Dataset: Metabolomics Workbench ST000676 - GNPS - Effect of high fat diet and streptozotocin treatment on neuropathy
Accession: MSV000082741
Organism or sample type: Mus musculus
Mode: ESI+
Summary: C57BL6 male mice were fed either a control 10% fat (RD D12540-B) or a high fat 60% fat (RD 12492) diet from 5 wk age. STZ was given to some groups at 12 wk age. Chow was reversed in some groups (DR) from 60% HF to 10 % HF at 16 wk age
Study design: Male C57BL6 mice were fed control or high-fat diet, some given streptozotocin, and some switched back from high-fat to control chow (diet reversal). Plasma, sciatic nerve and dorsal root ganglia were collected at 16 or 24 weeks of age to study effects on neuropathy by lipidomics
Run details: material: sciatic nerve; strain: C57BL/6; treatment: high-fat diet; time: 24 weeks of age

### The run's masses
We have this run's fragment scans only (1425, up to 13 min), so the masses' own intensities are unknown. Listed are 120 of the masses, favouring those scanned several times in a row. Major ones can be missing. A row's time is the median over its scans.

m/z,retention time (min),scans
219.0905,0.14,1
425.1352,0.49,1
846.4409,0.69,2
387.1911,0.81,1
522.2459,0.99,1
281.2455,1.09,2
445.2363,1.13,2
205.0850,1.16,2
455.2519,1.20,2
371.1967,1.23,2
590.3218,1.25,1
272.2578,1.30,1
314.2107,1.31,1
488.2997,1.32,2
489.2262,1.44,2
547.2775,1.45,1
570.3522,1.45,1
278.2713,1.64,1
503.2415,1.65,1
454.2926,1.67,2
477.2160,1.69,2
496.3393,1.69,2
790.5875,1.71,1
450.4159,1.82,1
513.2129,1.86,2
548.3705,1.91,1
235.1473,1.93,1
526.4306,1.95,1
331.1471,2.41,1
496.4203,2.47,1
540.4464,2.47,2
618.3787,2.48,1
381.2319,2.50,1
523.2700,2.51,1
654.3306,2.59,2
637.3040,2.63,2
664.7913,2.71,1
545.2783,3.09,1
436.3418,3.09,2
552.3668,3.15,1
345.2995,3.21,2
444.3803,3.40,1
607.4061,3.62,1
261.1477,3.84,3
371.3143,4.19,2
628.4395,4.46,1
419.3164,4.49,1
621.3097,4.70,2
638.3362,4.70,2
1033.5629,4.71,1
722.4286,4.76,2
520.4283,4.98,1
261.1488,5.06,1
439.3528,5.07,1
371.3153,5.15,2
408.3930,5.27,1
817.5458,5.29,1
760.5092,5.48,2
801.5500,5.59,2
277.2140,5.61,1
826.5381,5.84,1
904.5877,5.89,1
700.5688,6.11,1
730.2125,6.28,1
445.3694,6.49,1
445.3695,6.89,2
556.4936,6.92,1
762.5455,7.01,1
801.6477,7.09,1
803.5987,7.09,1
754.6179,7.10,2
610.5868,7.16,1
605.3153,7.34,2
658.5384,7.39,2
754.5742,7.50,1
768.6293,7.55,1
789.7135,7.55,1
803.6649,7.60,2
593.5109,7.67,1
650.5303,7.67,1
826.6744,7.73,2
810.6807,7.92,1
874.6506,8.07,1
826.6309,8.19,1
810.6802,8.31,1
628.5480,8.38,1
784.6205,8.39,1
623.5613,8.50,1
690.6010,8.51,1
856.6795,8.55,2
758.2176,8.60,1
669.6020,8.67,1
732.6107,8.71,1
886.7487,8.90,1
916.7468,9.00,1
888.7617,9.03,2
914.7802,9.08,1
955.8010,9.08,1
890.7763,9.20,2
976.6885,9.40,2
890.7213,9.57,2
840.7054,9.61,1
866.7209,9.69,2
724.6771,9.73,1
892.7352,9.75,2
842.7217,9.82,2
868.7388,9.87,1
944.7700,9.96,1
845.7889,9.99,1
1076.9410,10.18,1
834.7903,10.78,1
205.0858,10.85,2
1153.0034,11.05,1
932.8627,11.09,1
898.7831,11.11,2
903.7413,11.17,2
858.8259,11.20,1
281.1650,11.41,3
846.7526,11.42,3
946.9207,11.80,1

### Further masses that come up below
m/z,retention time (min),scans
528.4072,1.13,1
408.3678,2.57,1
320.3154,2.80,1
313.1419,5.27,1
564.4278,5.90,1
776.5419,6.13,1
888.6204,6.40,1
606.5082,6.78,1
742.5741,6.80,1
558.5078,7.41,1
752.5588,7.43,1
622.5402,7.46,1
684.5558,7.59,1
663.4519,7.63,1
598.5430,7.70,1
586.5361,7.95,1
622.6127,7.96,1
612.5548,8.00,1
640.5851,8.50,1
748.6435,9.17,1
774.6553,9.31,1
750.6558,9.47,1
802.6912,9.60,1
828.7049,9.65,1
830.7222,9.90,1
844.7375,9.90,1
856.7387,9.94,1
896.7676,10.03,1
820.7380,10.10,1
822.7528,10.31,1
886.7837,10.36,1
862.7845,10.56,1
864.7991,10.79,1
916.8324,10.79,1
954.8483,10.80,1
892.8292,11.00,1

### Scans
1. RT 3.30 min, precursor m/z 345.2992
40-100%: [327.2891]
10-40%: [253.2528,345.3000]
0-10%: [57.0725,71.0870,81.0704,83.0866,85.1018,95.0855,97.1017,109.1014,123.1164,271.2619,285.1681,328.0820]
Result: A weak lead: MG 17:0, C20H40O4, [M+H]+.
Annotated peaks: 95.0855: C7H11+; 253.2528: C17H33O+ (C3H8O3 lost); 271.2619: C17H35O2+ (C3H6O2 lost); 327.2891: C20H39O3+ (H2O lost); 345.3000: precursor

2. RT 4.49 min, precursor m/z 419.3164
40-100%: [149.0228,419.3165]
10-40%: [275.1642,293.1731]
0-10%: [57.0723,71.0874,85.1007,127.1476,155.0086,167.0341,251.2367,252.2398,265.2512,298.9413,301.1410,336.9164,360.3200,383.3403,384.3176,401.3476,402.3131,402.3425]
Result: [M+H]+ of C26H42O4; probably Diisononyl phthalate, CC(C)CCCCCCOC(=O)c1ccccc1C(=O)OCCCCCCC(C)C or a near isomer.
Annotated peaks: 85.1007: C6H13+; 127.1476: C9H19+; 149.0228: C8H5O3+; 167.0341: C8H7O4+; 251.2367: C17H31O+ (C9H12O3 lost); 265.2512: C18H33O+ (C8H10O3 lost); 275.1642: C17H23O3+ (C9H20O lost); 293.1731: C17H25O4+ (C9H18 lost); 419.3165: precursor

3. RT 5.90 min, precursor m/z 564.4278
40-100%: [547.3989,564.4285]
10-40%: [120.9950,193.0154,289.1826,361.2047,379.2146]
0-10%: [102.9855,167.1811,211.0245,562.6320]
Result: [M+NH4]+ of C30H58O6S; a weak lead is Propanoic acid, 3,3'-sulfonylbis-, didodecyl ester, CCCCCCCCCCCCOC(=O)CCS(=O)(=O)CCC(=O)OCCCCCCCCCCCC or something close to it.
Annotated peaks: 120.9950: C3H5O3S+; 193.0154: C6H9O5S+; 289.1826: C15H29O3S+; 379.2146: C18H35O6S+ (C12H27N lost); 547.3989: C30H59O6S+ (NH3 lost); 564.4285: precursor

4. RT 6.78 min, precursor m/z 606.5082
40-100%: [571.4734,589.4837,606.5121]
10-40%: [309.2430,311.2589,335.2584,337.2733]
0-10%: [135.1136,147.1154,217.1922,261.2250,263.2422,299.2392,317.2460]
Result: Lipid: DG 34:4 (C37H64O5, [M+NH4]+).
Annotated peaks: 309.2430: C19H33O3+; 311.2589: C19H35O3+; 335.2584: C21H35O3+; 337.2733: C21H37O3+; 571.4734: C37H63O4+ (H2O + NH3 lost); 589.4837: C37H65O5+ (NH3 lost); 606.5121: precursor

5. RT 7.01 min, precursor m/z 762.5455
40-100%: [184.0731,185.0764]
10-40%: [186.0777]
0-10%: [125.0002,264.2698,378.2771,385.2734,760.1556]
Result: [M+H]+ of PC O-36:7, C44H76NO7P (rule-based lipid annotation).
Annotated peaks: 184.0731: C5H15NO4P+; 385.2734: C25H37O3+

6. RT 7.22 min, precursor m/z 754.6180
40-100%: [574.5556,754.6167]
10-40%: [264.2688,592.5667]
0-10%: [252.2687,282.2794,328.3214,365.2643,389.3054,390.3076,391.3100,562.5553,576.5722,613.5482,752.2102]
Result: Fragments are those of a hexosylceramide. Mass fits HexCer 18:1;O2/20:1, C44H83NO8, as [M+H]+.
Annotated peaks: 252.2687: C17H34N+; 264.2688: C18H34N+; 282.2794: C18H36NO+; 328.3214: C20H42NO2+; 562.5553: C37H72NO2+ (C7H12O6 lost); 574.5556: C38H72NO2+ (C6H12O6 lost); 576.5722: C38H74NO2+ (C6H10O6 lost); 592.5667: C38H74NO3+ (C6H10O5 lost); 754.6167: precursor

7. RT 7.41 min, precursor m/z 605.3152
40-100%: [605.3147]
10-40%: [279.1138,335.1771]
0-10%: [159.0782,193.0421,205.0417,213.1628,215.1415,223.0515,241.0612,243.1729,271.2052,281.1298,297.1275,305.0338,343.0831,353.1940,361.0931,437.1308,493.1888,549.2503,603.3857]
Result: Bis (2,4-di-tert-butylphenyl) pentaerythritol diphosphite, C33H50O6P2, [M+H]+, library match (level 2). SMILES CC(C)(C)c1ccc(OP2OCC3(CO2)COP(Oc2ccc(C(C)(C)C)cc2C(C)(C)C)OC3)c(C(C)(C)C)c1.
Annotated peaks: 213.1628: C16H21+; 215.1415: C15H19O+; 223.0515: C11H12O3P+; 243.1729: C17H23O+; 271.2052: C19H27O+; 279.1138: C15H20O3P+; 297.1275: C22H17O+; 335.1771: C19H28O3P+; 605.3147: precursor

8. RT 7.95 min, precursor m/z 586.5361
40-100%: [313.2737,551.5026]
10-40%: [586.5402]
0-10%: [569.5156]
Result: The fragments point to diacylglycerol: DG 16:0_16:0, C35H68O5, [M+NH4]+.
Annotated peaks: 313.2737: C19H37O3+; 551.5026: C35H67O4+ (H2O + NH3 lost); 569.5156: C35H69O5+ (NH3 lost); 586.5402: precursor

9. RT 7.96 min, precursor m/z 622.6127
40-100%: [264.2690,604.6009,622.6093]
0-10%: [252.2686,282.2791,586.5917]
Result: The fragments point to ceramide: Cer 18:1;O2/22:0, C40H79NO3, [M+H]+.
Annotated peaks: 264.2690: C18H34N+; 282.2791: C18H36NO+; 586.5917: C40H76NO+ (2 H2O lost); 604.6009: C40H78NO2+ (H2O lost); 622.6093: precursor

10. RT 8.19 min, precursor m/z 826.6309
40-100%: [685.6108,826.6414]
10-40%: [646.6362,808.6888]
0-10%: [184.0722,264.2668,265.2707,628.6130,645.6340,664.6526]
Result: Lipid: PE 42:3 (C47H88NO8P, [M+H]+). Only the total of carbons and double bonds is known.
Annotated peaks: 685.6108: C45H81O4+ (C2H8NO4P lost)

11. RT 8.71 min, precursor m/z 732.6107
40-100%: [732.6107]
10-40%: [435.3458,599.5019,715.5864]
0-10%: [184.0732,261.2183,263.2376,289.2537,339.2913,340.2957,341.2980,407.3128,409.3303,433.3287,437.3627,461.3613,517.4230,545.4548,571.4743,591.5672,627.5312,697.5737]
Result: Level 3: TG 42:4 | C45H78O6 | [M+NH4]+.
Annotated peaks: 263.2376: C18H31O+; 407.3128: C25H43O4+; 409.3303: C25H45O4+; 433.3287: C27H45O4+; 435.3458: C27H47O4+; 437.3627: C27H49O4+; 461.3613: C29H49O4+; 599.5019: C39H67O4+ (C6H15NO2 lost); 627.5312: C41H71O4+ (C4H11NO2 lost); 697.5737: C45H77O5+ (H2O + NH3 lost); 715.5864: C45H79O6+ (NH3 lost); 732.6107: precursor

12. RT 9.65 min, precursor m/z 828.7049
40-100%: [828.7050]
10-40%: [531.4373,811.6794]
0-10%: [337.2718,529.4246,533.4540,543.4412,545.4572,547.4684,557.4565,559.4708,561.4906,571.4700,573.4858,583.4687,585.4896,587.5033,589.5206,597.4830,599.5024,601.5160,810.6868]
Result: Lipid: TG 49:5 (C52H90O6, [M+NH4]+).
Annotated peaks: 337.2718: C21H37O3+; 529.4246: C34H57O4+; 531.4373: C34H59O4+; 533.4540: C34H61O4+; 543.4412: C35H59O4+; 545.4572: C35H61O4+; 547.4684: C35H63O4+; 557.4565: C36H61O4+; 559.4708: C36H63O4+; 571.4700: C37H63O4+; 573.4858: C37H65O4+; 583.4687: C38H63O4+; 585.4896: C38H65O4+; 587.5033: C38H67O4+; 589.5206: C38H69O4+; 597.4830: C39H65O4+; 599.5024: C39H67O4+; 601.5160: C39H69O4+; 811.6794: C52H91O6+ (NH3 lost); 828.7050: precursor

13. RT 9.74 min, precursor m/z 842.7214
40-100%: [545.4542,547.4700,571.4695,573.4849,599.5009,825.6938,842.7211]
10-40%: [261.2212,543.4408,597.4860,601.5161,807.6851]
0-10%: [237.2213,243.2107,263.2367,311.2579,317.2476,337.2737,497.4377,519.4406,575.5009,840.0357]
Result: [M+NH4]+ of TG 50:5, C53H92O6 (rule-based lipid annotation).
Annotated peaks: 237.2213: C16H29O+; 243.2107: C18H27+; 261.2212: C18H29O+; 263.2367: C18H31O+; 311.2579: C19H35O3+; 317.2476: C21H33O2+; 337.2737: C21H37O3+; 519.4406: C33H59O4+; 543.4408: C35H59O4+; 545.4542: C35H61O4+; 547.4700: C35H63O4+; 571.4695: C37H63O4+; 573.4849: C37H65O4+; 575.5009: C37H67O4+; 597.4860: C39H65O4+; 599.5009: C39H67O4+; 601.5161: C39H69O4+; 807.6851: C53H91O5+ (H2O + NH3 lost); 825.6938: C53H93O6+ (NH3 lost); 842.7211: precursor

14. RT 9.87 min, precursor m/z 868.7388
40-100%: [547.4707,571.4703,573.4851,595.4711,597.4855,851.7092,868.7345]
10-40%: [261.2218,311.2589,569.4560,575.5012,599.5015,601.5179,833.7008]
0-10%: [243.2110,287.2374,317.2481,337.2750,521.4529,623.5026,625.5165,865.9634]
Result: Lipid: TG 52:6 (C55H94O6, [M+NH4]+).
Annotated peaks: 243.2110: C18H27+; 261.2218: C18H29O+; 287.2374: C20H31O+; 311.2589: C19H35O3+; 317.2481: C21H33O2+; 521.4529: C33H61O4+; 547.4707: C35H63O4+; 569.4560: C37H61O4+; 571.4703: C37H63O4+; 573.4851: C37H65O4+; 575.5012: C37H67O4+; 595.4711: C39H63O4+; 597.4855: C39H65O4+; 599.5015: C39H67O4+; 601.5179: C39H69O4+; 623.5026: C41H67O4+; 625.5165: C41H69O4+; 833.7008: C55H93O5+ (H2O + NH3 lost); 851.7092: C55H95O6+ (NH3 lost); 868.7345: precursor

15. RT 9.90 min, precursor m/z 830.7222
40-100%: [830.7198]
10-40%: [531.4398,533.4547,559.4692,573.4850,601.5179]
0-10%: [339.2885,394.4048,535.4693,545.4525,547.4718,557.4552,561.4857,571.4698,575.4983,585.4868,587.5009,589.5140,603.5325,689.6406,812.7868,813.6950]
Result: Level 3: TG 49:4 | C52H92O6 | [M+NH4]+.
Annotated peaks: 339.2885: C21H39O3+; 394.4048: C26H52NO+; 531.4398: C34H59O4+; 533.4547: C34H61O4+; 535.4693: C34H63O4+; 545.4525: C35H61O4+; 547.4718: C35H63O4+; 557.4552: C36H61O4+; 559.4692: C36H63O4+; 561.4857: C36H65O4+; 571.4698: C37H63O4+; 573.4850: C37H65O4+; 575.4983: C37H67O4+; 585.4868: C38H65O4+; 587.5009: C38H67O4+; 589.5140: C38H69O4+; 601.5179: C39H69O4+; 603.5325: C39H71O4+; 689.6406: C45H85O4+ (C7H11NO2 lost); 813.6950: C52H93O6+ (NH3 lost); 830.7198: precursor

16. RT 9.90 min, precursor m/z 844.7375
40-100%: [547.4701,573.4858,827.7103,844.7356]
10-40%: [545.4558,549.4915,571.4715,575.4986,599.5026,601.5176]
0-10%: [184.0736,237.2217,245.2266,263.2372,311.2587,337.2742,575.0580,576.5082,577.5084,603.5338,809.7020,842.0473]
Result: Level 3: TG 50:4 | C53H94O6 | [M+NH4]+. Only the total of carbons and double bonds is known.
Annotated peaks: 237.2217: C16H29O+; 263.2372: C18H31O+; 311.2587: C19H35O3+; 545.4558: C35H61O4+; 547.4701: C35H63O4+; 571.4715: C37H63O4+; 573.4858: C37H65O4+; 575.4986: C37H67O4+; 599.5026: C39H67O4+; 601.5176: C39H69O4+; 809.7020: C53H93O5+ (H2O + NH3 lost); 827.7103: C53H95O6+ (NH3 lost); 844.7356: precursor

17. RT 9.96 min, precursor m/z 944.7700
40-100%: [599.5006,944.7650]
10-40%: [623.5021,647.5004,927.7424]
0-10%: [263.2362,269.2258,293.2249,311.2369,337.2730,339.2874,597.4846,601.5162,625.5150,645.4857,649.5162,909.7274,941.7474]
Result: triacylglycerol; TG 58:10; C61H98O6; [M+NH4]+.
Annotated peaks: 293.2249: C22H29+; 311.2369: C22H31O+; 337.2730: C21H37O3+; 597.4846: C39H65O4+; 599.5006: C39H67O4+; 601.5162: C39H69O4+; 623.5021: C41H67O4+; 645.4857: C43H65O4+; 647.5004: C43H67O4+; 649.5162: C43H69O4+; 927.7424: C61H99O6+ (NH3 lost); 944.7650: precursor

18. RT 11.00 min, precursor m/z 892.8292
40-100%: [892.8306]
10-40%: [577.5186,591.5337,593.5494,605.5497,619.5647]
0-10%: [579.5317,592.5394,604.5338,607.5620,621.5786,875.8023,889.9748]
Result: Lipid: TG 53:1 (C56H106O6, [M+NH4]+).
Annotated peaks: 577.5186: C37H69O4+; 579.5317: C37H71O4+; 591.5337: C38H71O4+; 593.5494: C38H73O4+; 605.5497: C39H73O4+; 607.5620: C39H75O4+; 619.5647: C40H75O4+; 875.8023: C56H107O6+ (NH3 lost); 892.8306: precursor

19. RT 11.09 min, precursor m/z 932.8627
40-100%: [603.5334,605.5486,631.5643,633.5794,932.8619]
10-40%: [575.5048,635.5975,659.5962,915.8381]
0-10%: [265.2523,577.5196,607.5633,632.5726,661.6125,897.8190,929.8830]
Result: triacylglycerol; TG 56:2; C59H110O6; [M+NH4]+. Only the total of carbons and double bonds is known.
Annotated peaks: 575.5048: C37H67O4+; 577.5196: C37H69O4+; 603.5334: C39H71O4+; 605.5486: C39H73O4+; 631.5643: C41H75O4+; 633.5794: C41H77O4+; 635.5975: C41H79O4+; 659.5962: C43H79O4+; 661.6125: C43H81O4+; 915.8381: C59H111O6+ (NH3 lost); 932.8619: precursor

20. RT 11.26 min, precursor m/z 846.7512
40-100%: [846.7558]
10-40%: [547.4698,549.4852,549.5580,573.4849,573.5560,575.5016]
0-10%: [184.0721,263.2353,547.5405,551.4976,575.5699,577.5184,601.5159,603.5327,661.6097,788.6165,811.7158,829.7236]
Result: Lipid: TG 50:3 (C53H96O6, [M+NH4]+).
Annotated peaks: 547.4698: C35H63O4+; 547.5405: C37H71O2+; 549.4852: C35H65O4+; 549.5580: C37H73O2+; 573.4849: C37H65O4+; 573.5560: C39H73O2+; 575.5016: C37H67O4+; 601.5159: C39H69O4+; 661.6097: C43H81O4+ (C10H19NO2 lost); 829.7236: C53H97O6+ (NH3 lost); 846.7558: precursor

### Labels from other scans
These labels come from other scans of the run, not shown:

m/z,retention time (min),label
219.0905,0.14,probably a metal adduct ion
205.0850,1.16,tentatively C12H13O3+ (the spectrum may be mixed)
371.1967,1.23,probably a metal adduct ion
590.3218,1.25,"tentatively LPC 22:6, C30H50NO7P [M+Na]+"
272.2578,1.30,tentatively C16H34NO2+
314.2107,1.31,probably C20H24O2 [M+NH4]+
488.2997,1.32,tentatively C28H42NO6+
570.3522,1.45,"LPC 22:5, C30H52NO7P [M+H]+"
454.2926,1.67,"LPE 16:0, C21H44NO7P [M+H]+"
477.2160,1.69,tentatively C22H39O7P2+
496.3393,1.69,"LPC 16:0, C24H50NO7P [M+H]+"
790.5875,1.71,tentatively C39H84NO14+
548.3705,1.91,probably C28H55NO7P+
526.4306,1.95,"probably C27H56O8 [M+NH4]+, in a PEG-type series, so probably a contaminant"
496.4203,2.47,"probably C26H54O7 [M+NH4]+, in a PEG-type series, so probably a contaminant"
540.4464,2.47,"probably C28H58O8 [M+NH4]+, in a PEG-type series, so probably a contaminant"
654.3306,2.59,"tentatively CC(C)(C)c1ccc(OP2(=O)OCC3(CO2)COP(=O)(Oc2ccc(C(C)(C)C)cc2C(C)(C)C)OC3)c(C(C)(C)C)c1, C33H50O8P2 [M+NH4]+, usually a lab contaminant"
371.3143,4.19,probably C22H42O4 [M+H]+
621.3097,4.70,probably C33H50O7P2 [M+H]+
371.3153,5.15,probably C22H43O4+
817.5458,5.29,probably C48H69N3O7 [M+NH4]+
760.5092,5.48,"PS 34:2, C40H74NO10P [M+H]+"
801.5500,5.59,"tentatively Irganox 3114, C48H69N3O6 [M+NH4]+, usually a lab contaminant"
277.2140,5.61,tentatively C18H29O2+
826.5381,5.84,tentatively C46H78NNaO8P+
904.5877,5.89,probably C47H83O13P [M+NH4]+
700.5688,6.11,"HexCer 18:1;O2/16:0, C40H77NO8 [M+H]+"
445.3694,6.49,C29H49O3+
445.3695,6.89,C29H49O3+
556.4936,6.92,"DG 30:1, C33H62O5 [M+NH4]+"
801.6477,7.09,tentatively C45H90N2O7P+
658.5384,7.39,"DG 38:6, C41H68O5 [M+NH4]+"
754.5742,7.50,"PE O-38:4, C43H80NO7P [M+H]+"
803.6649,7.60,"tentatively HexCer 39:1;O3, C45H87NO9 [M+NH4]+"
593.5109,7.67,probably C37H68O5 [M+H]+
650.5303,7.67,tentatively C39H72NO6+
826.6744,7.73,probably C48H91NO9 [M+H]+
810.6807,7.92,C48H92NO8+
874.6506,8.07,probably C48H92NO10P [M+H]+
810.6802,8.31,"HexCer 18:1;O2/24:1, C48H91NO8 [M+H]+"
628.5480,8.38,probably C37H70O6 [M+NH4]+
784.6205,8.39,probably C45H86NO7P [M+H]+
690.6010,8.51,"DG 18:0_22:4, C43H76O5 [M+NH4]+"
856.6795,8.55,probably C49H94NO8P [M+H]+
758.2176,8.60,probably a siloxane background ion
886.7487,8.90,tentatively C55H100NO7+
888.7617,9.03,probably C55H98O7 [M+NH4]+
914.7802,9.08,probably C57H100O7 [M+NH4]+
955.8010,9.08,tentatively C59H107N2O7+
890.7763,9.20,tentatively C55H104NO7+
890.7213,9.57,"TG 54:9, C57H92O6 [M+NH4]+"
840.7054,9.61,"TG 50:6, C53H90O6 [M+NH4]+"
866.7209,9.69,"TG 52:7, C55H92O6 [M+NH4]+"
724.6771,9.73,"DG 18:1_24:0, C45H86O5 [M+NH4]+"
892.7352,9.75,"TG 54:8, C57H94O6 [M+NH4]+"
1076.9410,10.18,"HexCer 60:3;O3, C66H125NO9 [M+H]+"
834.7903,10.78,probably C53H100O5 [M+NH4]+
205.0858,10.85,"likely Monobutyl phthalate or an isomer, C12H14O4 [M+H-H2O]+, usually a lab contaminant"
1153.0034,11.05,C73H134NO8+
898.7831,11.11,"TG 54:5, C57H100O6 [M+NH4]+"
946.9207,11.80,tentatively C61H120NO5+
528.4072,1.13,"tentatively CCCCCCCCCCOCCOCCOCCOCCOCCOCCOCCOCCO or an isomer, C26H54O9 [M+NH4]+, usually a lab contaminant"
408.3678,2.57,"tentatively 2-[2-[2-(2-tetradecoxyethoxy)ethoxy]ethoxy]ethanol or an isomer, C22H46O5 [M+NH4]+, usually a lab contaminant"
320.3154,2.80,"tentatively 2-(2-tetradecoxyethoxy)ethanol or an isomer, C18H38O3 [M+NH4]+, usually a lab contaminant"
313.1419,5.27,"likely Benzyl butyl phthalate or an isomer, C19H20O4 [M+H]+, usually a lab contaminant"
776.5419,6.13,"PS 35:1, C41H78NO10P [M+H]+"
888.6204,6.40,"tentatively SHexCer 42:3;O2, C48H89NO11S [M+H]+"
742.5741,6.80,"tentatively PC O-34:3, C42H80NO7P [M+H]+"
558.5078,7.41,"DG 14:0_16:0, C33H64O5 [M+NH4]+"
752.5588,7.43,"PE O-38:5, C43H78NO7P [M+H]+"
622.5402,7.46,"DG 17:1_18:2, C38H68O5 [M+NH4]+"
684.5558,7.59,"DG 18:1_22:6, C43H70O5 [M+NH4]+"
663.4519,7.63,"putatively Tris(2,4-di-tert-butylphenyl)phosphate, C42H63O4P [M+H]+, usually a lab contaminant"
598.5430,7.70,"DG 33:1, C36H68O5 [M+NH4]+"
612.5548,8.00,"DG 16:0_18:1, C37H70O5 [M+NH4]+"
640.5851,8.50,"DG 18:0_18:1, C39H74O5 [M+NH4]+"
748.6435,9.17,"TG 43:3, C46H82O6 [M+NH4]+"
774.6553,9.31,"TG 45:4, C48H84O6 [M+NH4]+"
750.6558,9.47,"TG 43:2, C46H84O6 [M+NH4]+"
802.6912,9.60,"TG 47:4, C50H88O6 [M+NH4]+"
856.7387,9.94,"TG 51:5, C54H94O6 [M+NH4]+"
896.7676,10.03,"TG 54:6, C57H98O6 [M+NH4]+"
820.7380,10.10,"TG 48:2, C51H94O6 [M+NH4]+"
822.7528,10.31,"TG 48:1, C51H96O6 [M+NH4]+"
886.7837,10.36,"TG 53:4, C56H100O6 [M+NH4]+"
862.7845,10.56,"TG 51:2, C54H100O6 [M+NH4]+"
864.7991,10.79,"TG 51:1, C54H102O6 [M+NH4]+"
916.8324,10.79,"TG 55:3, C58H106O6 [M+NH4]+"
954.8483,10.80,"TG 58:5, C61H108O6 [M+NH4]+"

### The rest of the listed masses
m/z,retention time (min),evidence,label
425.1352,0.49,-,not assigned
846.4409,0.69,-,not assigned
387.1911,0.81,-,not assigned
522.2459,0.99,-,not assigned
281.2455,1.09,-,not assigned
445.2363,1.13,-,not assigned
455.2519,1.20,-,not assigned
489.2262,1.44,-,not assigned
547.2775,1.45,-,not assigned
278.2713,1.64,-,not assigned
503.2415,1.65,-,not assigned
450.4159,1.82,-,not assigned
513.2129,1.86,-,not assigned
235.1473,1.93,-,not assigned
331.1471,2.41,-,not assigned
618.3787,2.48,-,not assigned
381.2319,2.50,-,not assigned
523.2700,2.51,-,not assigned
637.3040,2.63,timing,"probably [M+H]+ of the molecule that gives 654.3306 (C33H50O8P2), usually a lab contaminant"
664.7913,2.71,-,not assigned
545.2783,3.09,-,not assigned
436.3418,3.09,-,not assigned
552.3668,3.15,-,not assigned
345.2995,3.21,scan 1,"tentatively MG 17:0, C20H40O4 [M+H]+"
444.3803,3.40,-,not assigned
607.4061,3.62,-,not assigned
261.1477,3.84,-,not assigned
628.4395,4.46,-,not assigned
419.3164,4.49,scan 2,"likely Diisononyl phthalate or an isomer, C26H42O4 [M+H]+, usually a lab contaminant"
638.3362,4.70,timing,probably [M+NH4]+ of the molecule that gives 621.3097 (C33H50O7P2)
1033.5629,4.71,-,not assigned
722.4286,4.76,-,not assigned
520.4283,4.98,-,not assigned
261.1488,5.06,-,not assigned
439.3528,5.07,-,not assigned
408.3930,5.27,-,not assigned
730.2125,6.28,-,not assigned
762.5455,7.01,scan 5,"PC O-36:7, C44H76NO7P [M+H]+"
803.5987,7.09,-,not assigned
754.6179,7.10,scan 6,"HexCer 18:1;O2/20:1, C44H83NO8 [M+H]+"
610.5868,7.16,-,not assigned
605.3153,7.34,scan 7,"putatively Bis (2,4-di-tert-butylphenyl) pentaerythritol diphosphite, C33H50O6P2 [M+H]+, usually a lab contaminant"
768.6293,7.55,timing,probably [M+H-H2O]+ of the molecule that gives 803.6649 (tentatively HexCer 39:1;O3)
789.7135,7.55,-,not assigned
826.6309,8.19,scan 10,"PE 42:3, C47H88NO8P [M+H]+"
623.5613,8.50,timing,probably [M+H]+ of the molecule that gives 640.5851 (DG 18:0_18:1)
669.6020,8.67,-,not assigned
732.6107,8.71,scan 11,"TG 42:4, C45H78O6 [M+NH4]+"
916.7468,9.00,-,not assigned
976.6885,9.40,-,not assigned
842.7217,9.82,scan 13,"TG 50:5, C53H92O6 [M+NH4]+"
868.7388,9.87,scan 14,"TG 52:6, C55H94O6 [M+NH4]+"
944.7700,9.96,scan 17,"TG 58:10, C61H98O6 [M+NH4]+"
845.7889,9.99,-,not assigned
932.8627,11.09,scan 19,"TG 56:2, C59H110O6 [M+NH4]+"
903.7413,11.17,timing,probably [M+Na]+ of the molecule that gives 898.7831 (TG 54:5)
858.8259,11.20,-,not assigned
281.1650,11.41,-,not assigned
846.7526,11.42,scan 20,"TG 50:3, C53H96O6 [M+NH4]+"
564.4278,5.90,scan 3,"tentatively Propanoic acid, 3,3'-sulfonylbis-, didodecyl ester or an isomer, C30H58O6S [M+NH4]+, usually a lab contaminant"
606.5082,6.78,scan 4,"DG 34:4, C37H64O5 [M+NH4]+"
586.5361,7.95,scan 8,"DG 16:0_16:0, C35H68O5 [M+NH4]+"
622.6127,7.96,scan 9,"Cer 18:1;O2/22:0, C40H79NO3 [M+H]+"
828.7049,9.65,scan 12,"TG 49:5, C52H90O6 [M+NH4]+"
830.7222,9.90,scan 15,"TG 49:4, C52H92O6 [M+NH4]+"
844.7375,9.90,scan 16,"TG 50:4, C53H94O6 [M+NH4]+"
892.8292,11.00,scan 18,"TG 53:1, C56H106O6 [M+NH4]+"

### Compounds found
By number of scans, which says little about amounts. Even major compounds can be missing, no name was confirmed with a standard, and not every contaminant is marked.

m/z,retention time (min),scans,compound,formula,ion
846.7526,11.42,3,TG 50:3,C53H96O6,[M+NH4]+
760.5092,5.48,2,PS 34:2,C40H74NO10P,[M+H]+
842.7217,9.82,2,TG 50:5,C53H92O6,[M+NH4]+
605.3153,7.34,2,"putatively Bis (2,4-di-tert-butylphenyl) pentaerythritol diphosphite, usually a lab contaminant",C33H50O6P2,[M+H]+
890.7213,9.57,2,TG 54:9,C57H92O6,[M+NH4]+
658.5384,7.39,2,DG 38:6,C41H68O5,[M+NH4]+
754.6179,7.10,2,HexCer 18:1;O2/20:1,C44H83NO8,[M+H]+
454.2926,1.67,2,LPE 16:0,C21H44NO7P,[M+H]+
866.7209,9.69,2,TG 52:7,C55H92O6,[M+NH4]+
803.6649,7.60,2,tentatively HexCer 39:1;O3,C45H87NO9,[M+NH4]+
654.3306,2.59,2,"tentatively CC(C)(C)c1ccc(OP2(=O)OCC3(CO2)COP(=O)(Oc2ccc(C(C)(C)C)cc2C(C)(C)C)OC3)c(C(C)(C)C)c1, usually a lab contaminant",C33H50O8P2,[M+NH4]+
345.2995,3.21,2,tentatively MG 17:0,C20H40O4,[M+H]+
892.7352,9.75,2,TG 54:8,C57H94O6,[M+NH4]+
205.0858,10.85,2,"likely Monobutyl phthalate or an isomer, usually a lab contaminant",C12H14O4,[M+H-H2O]+
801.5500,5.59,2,"tentatively Irganox 3114, usually a lab contaminant",C48H69N3O6,[M+NH4]+
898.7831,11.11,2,TG 54:5,C57H100O6,[M+NH4]+
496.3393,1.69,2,LPC 16:0,C24H50NO7P,[M+H]+
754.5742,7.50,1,PE O-38:4,C43H80NO7P,[M+H]+
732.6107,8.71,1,TG 42:4,C45H78O6,[M+NH4]+
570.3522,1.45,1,LPC 22:5,C30H52NO7P,[M+H]+
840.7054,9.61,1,TG 50:6,C53H90O6,[M+NH4]+
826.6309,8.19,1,PE 42:3,C47H88NO8P,[M+H]+
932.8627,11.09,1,TG 56:2,C59H110O6,[M+NH4]+
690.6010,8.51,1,DG 18:0_22:4,C43H76O5,[M+NH4]+
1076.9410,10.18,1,HexCer 60:3;O3,C66H125NO9,[M+H]+
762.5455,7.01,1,PC O-36:7,C44H76NO7P,[M+H]+
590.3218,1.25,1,tentatively LPC 22:6,C30H50NO7P,[M+Na]+
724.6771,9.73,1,DG 18:1_24:0,C45H86O5,[M+NH4]+
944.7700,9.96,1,TG 58:10,C61H98O6,[M+NH4]+
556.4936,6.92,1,DG 30:1,C33H62O5,[M+NH4]+
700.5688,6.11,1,HexCer 18:1;O2/16:0,C40H77NO8,[M+H]+
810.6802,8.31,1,HexCer 18:1;O2/24:1,C48H91NO8,[M+H]+
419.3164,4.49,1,"likely Diisononyl phthalate or an isomer, usually a lab contaminant",C26H42O4,[M+H]+
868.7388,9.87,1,TG 52:6,C55H94O6,[M+NH4]+
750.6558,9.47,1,TG 43:2,C46H84O6,[M+NH4]+
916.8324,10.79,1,TG 55:3,C58H106O6,[M+NH4]+
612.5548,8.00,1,DG 16:0_18:1,C37H70O5,[M+NH4]+
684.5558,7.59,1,DG 18:1_22:6,C43H70O5,[M+NH4]+
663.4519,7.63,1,"putatively Tris(2,4-di-tert-butylphenyl)phosphate, usually a lab contaminant",C42H63O4P,[M+H]+
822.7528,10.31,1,TG 48:1,C51H96O6,[M+NH4]+
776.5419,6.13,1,PS 35:1,C41H78NO10P,[M+H]+
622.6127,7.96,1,Cer 18:1;O2/22:0,C40H79NO3,[M+H]+
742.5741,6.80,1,tentatively PC O-34:3,C42H80NO7P,[M+H]+
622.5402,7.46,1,DG 17:1_18:2,C38H68O5,[M+NH4]+
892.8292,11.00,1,TG 53:1,C56H106O6,[M+NH4]+
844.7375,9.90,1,TG 50:4,C53H94O6,[M+NH4]+
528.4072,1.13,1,"tentatively CCCCCCCCCCOCCOCCOCCOCCOCCOCCOCCOCCO or an isomer, usually a lab contaminant",C26H54O9,[M+NH4]+
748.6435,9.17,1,TG 43:3,C46H82O6,[M+NH4]+
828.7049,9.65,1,TG 49:5,C52H90O6,[M+NH4]+
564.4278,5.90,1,"tentatively Propanoic acid, 3,3'-sulfonylbis-, didodecyl ester or an isomer, usually a lab contaminant",C30H58O6S,[M+NH4]+
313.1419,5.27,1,"likely Benzyl butyl phthalate or an isomer, usually a lab contaminant",C19H20O4,[M+H]+
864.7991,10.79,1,TG 51:1,C54H102O6,[M+NH4]+
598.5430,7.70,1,DG 33:1,C36H68O5,[M+NH4]+
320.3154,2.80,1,"tentatively 2-(2-tetradecoxyethoxy)ethanol or an isomer, usually a lab contaminant",C18H38O3,[M+NH4]+
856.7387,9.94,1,TG 51:5,C54H94O6,[M+NH4]+
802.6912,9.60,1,TG 47:4,C50H88O6,[M+NH4]+
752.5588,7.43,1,PE O-38:5,C43H78NO7P,[M+H]+
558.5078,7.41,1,DG 14:0_16:0,C33H64O5,[M+NH4]+
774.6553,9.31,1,TG 45:4,C48H84O6,[M+NH4]+
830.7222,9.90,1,TG 49:4,C52H92O6,[M+NH4]+
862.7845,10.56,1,TG 51:2,C54H100O6,[M+NH4]+
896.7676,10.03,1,TG 54:6,C57H98O6,[M+NH4]+
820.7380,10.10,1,TG 48:2,C51H94O6,[M+NH4]+
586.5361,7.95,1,DG 16:0_16:0,C35H68O5,[M+NH4]+
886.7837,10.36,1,TG 53:4,C56H100O6,[M+NH4]+
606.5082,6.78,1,DG 34:4,C37H64O5,[M+NH4]+
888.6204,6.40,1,tentatively SHexCer 42:3;O2,C48H89NO11S,[M+H]+
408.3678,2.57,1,"tentatively 2-[2-[2-(2-tetradecoxyethoxy)ethoxy]ethoxy]ethanol or an isomer, usually a lab contaminant",C22H46O5,[M+NH4]+
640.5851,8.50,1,DG 18:0_18:1,C39H74O5,[M+NH4]+
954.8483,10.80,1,TG 58:5,C61H108O6,[M+NH4]+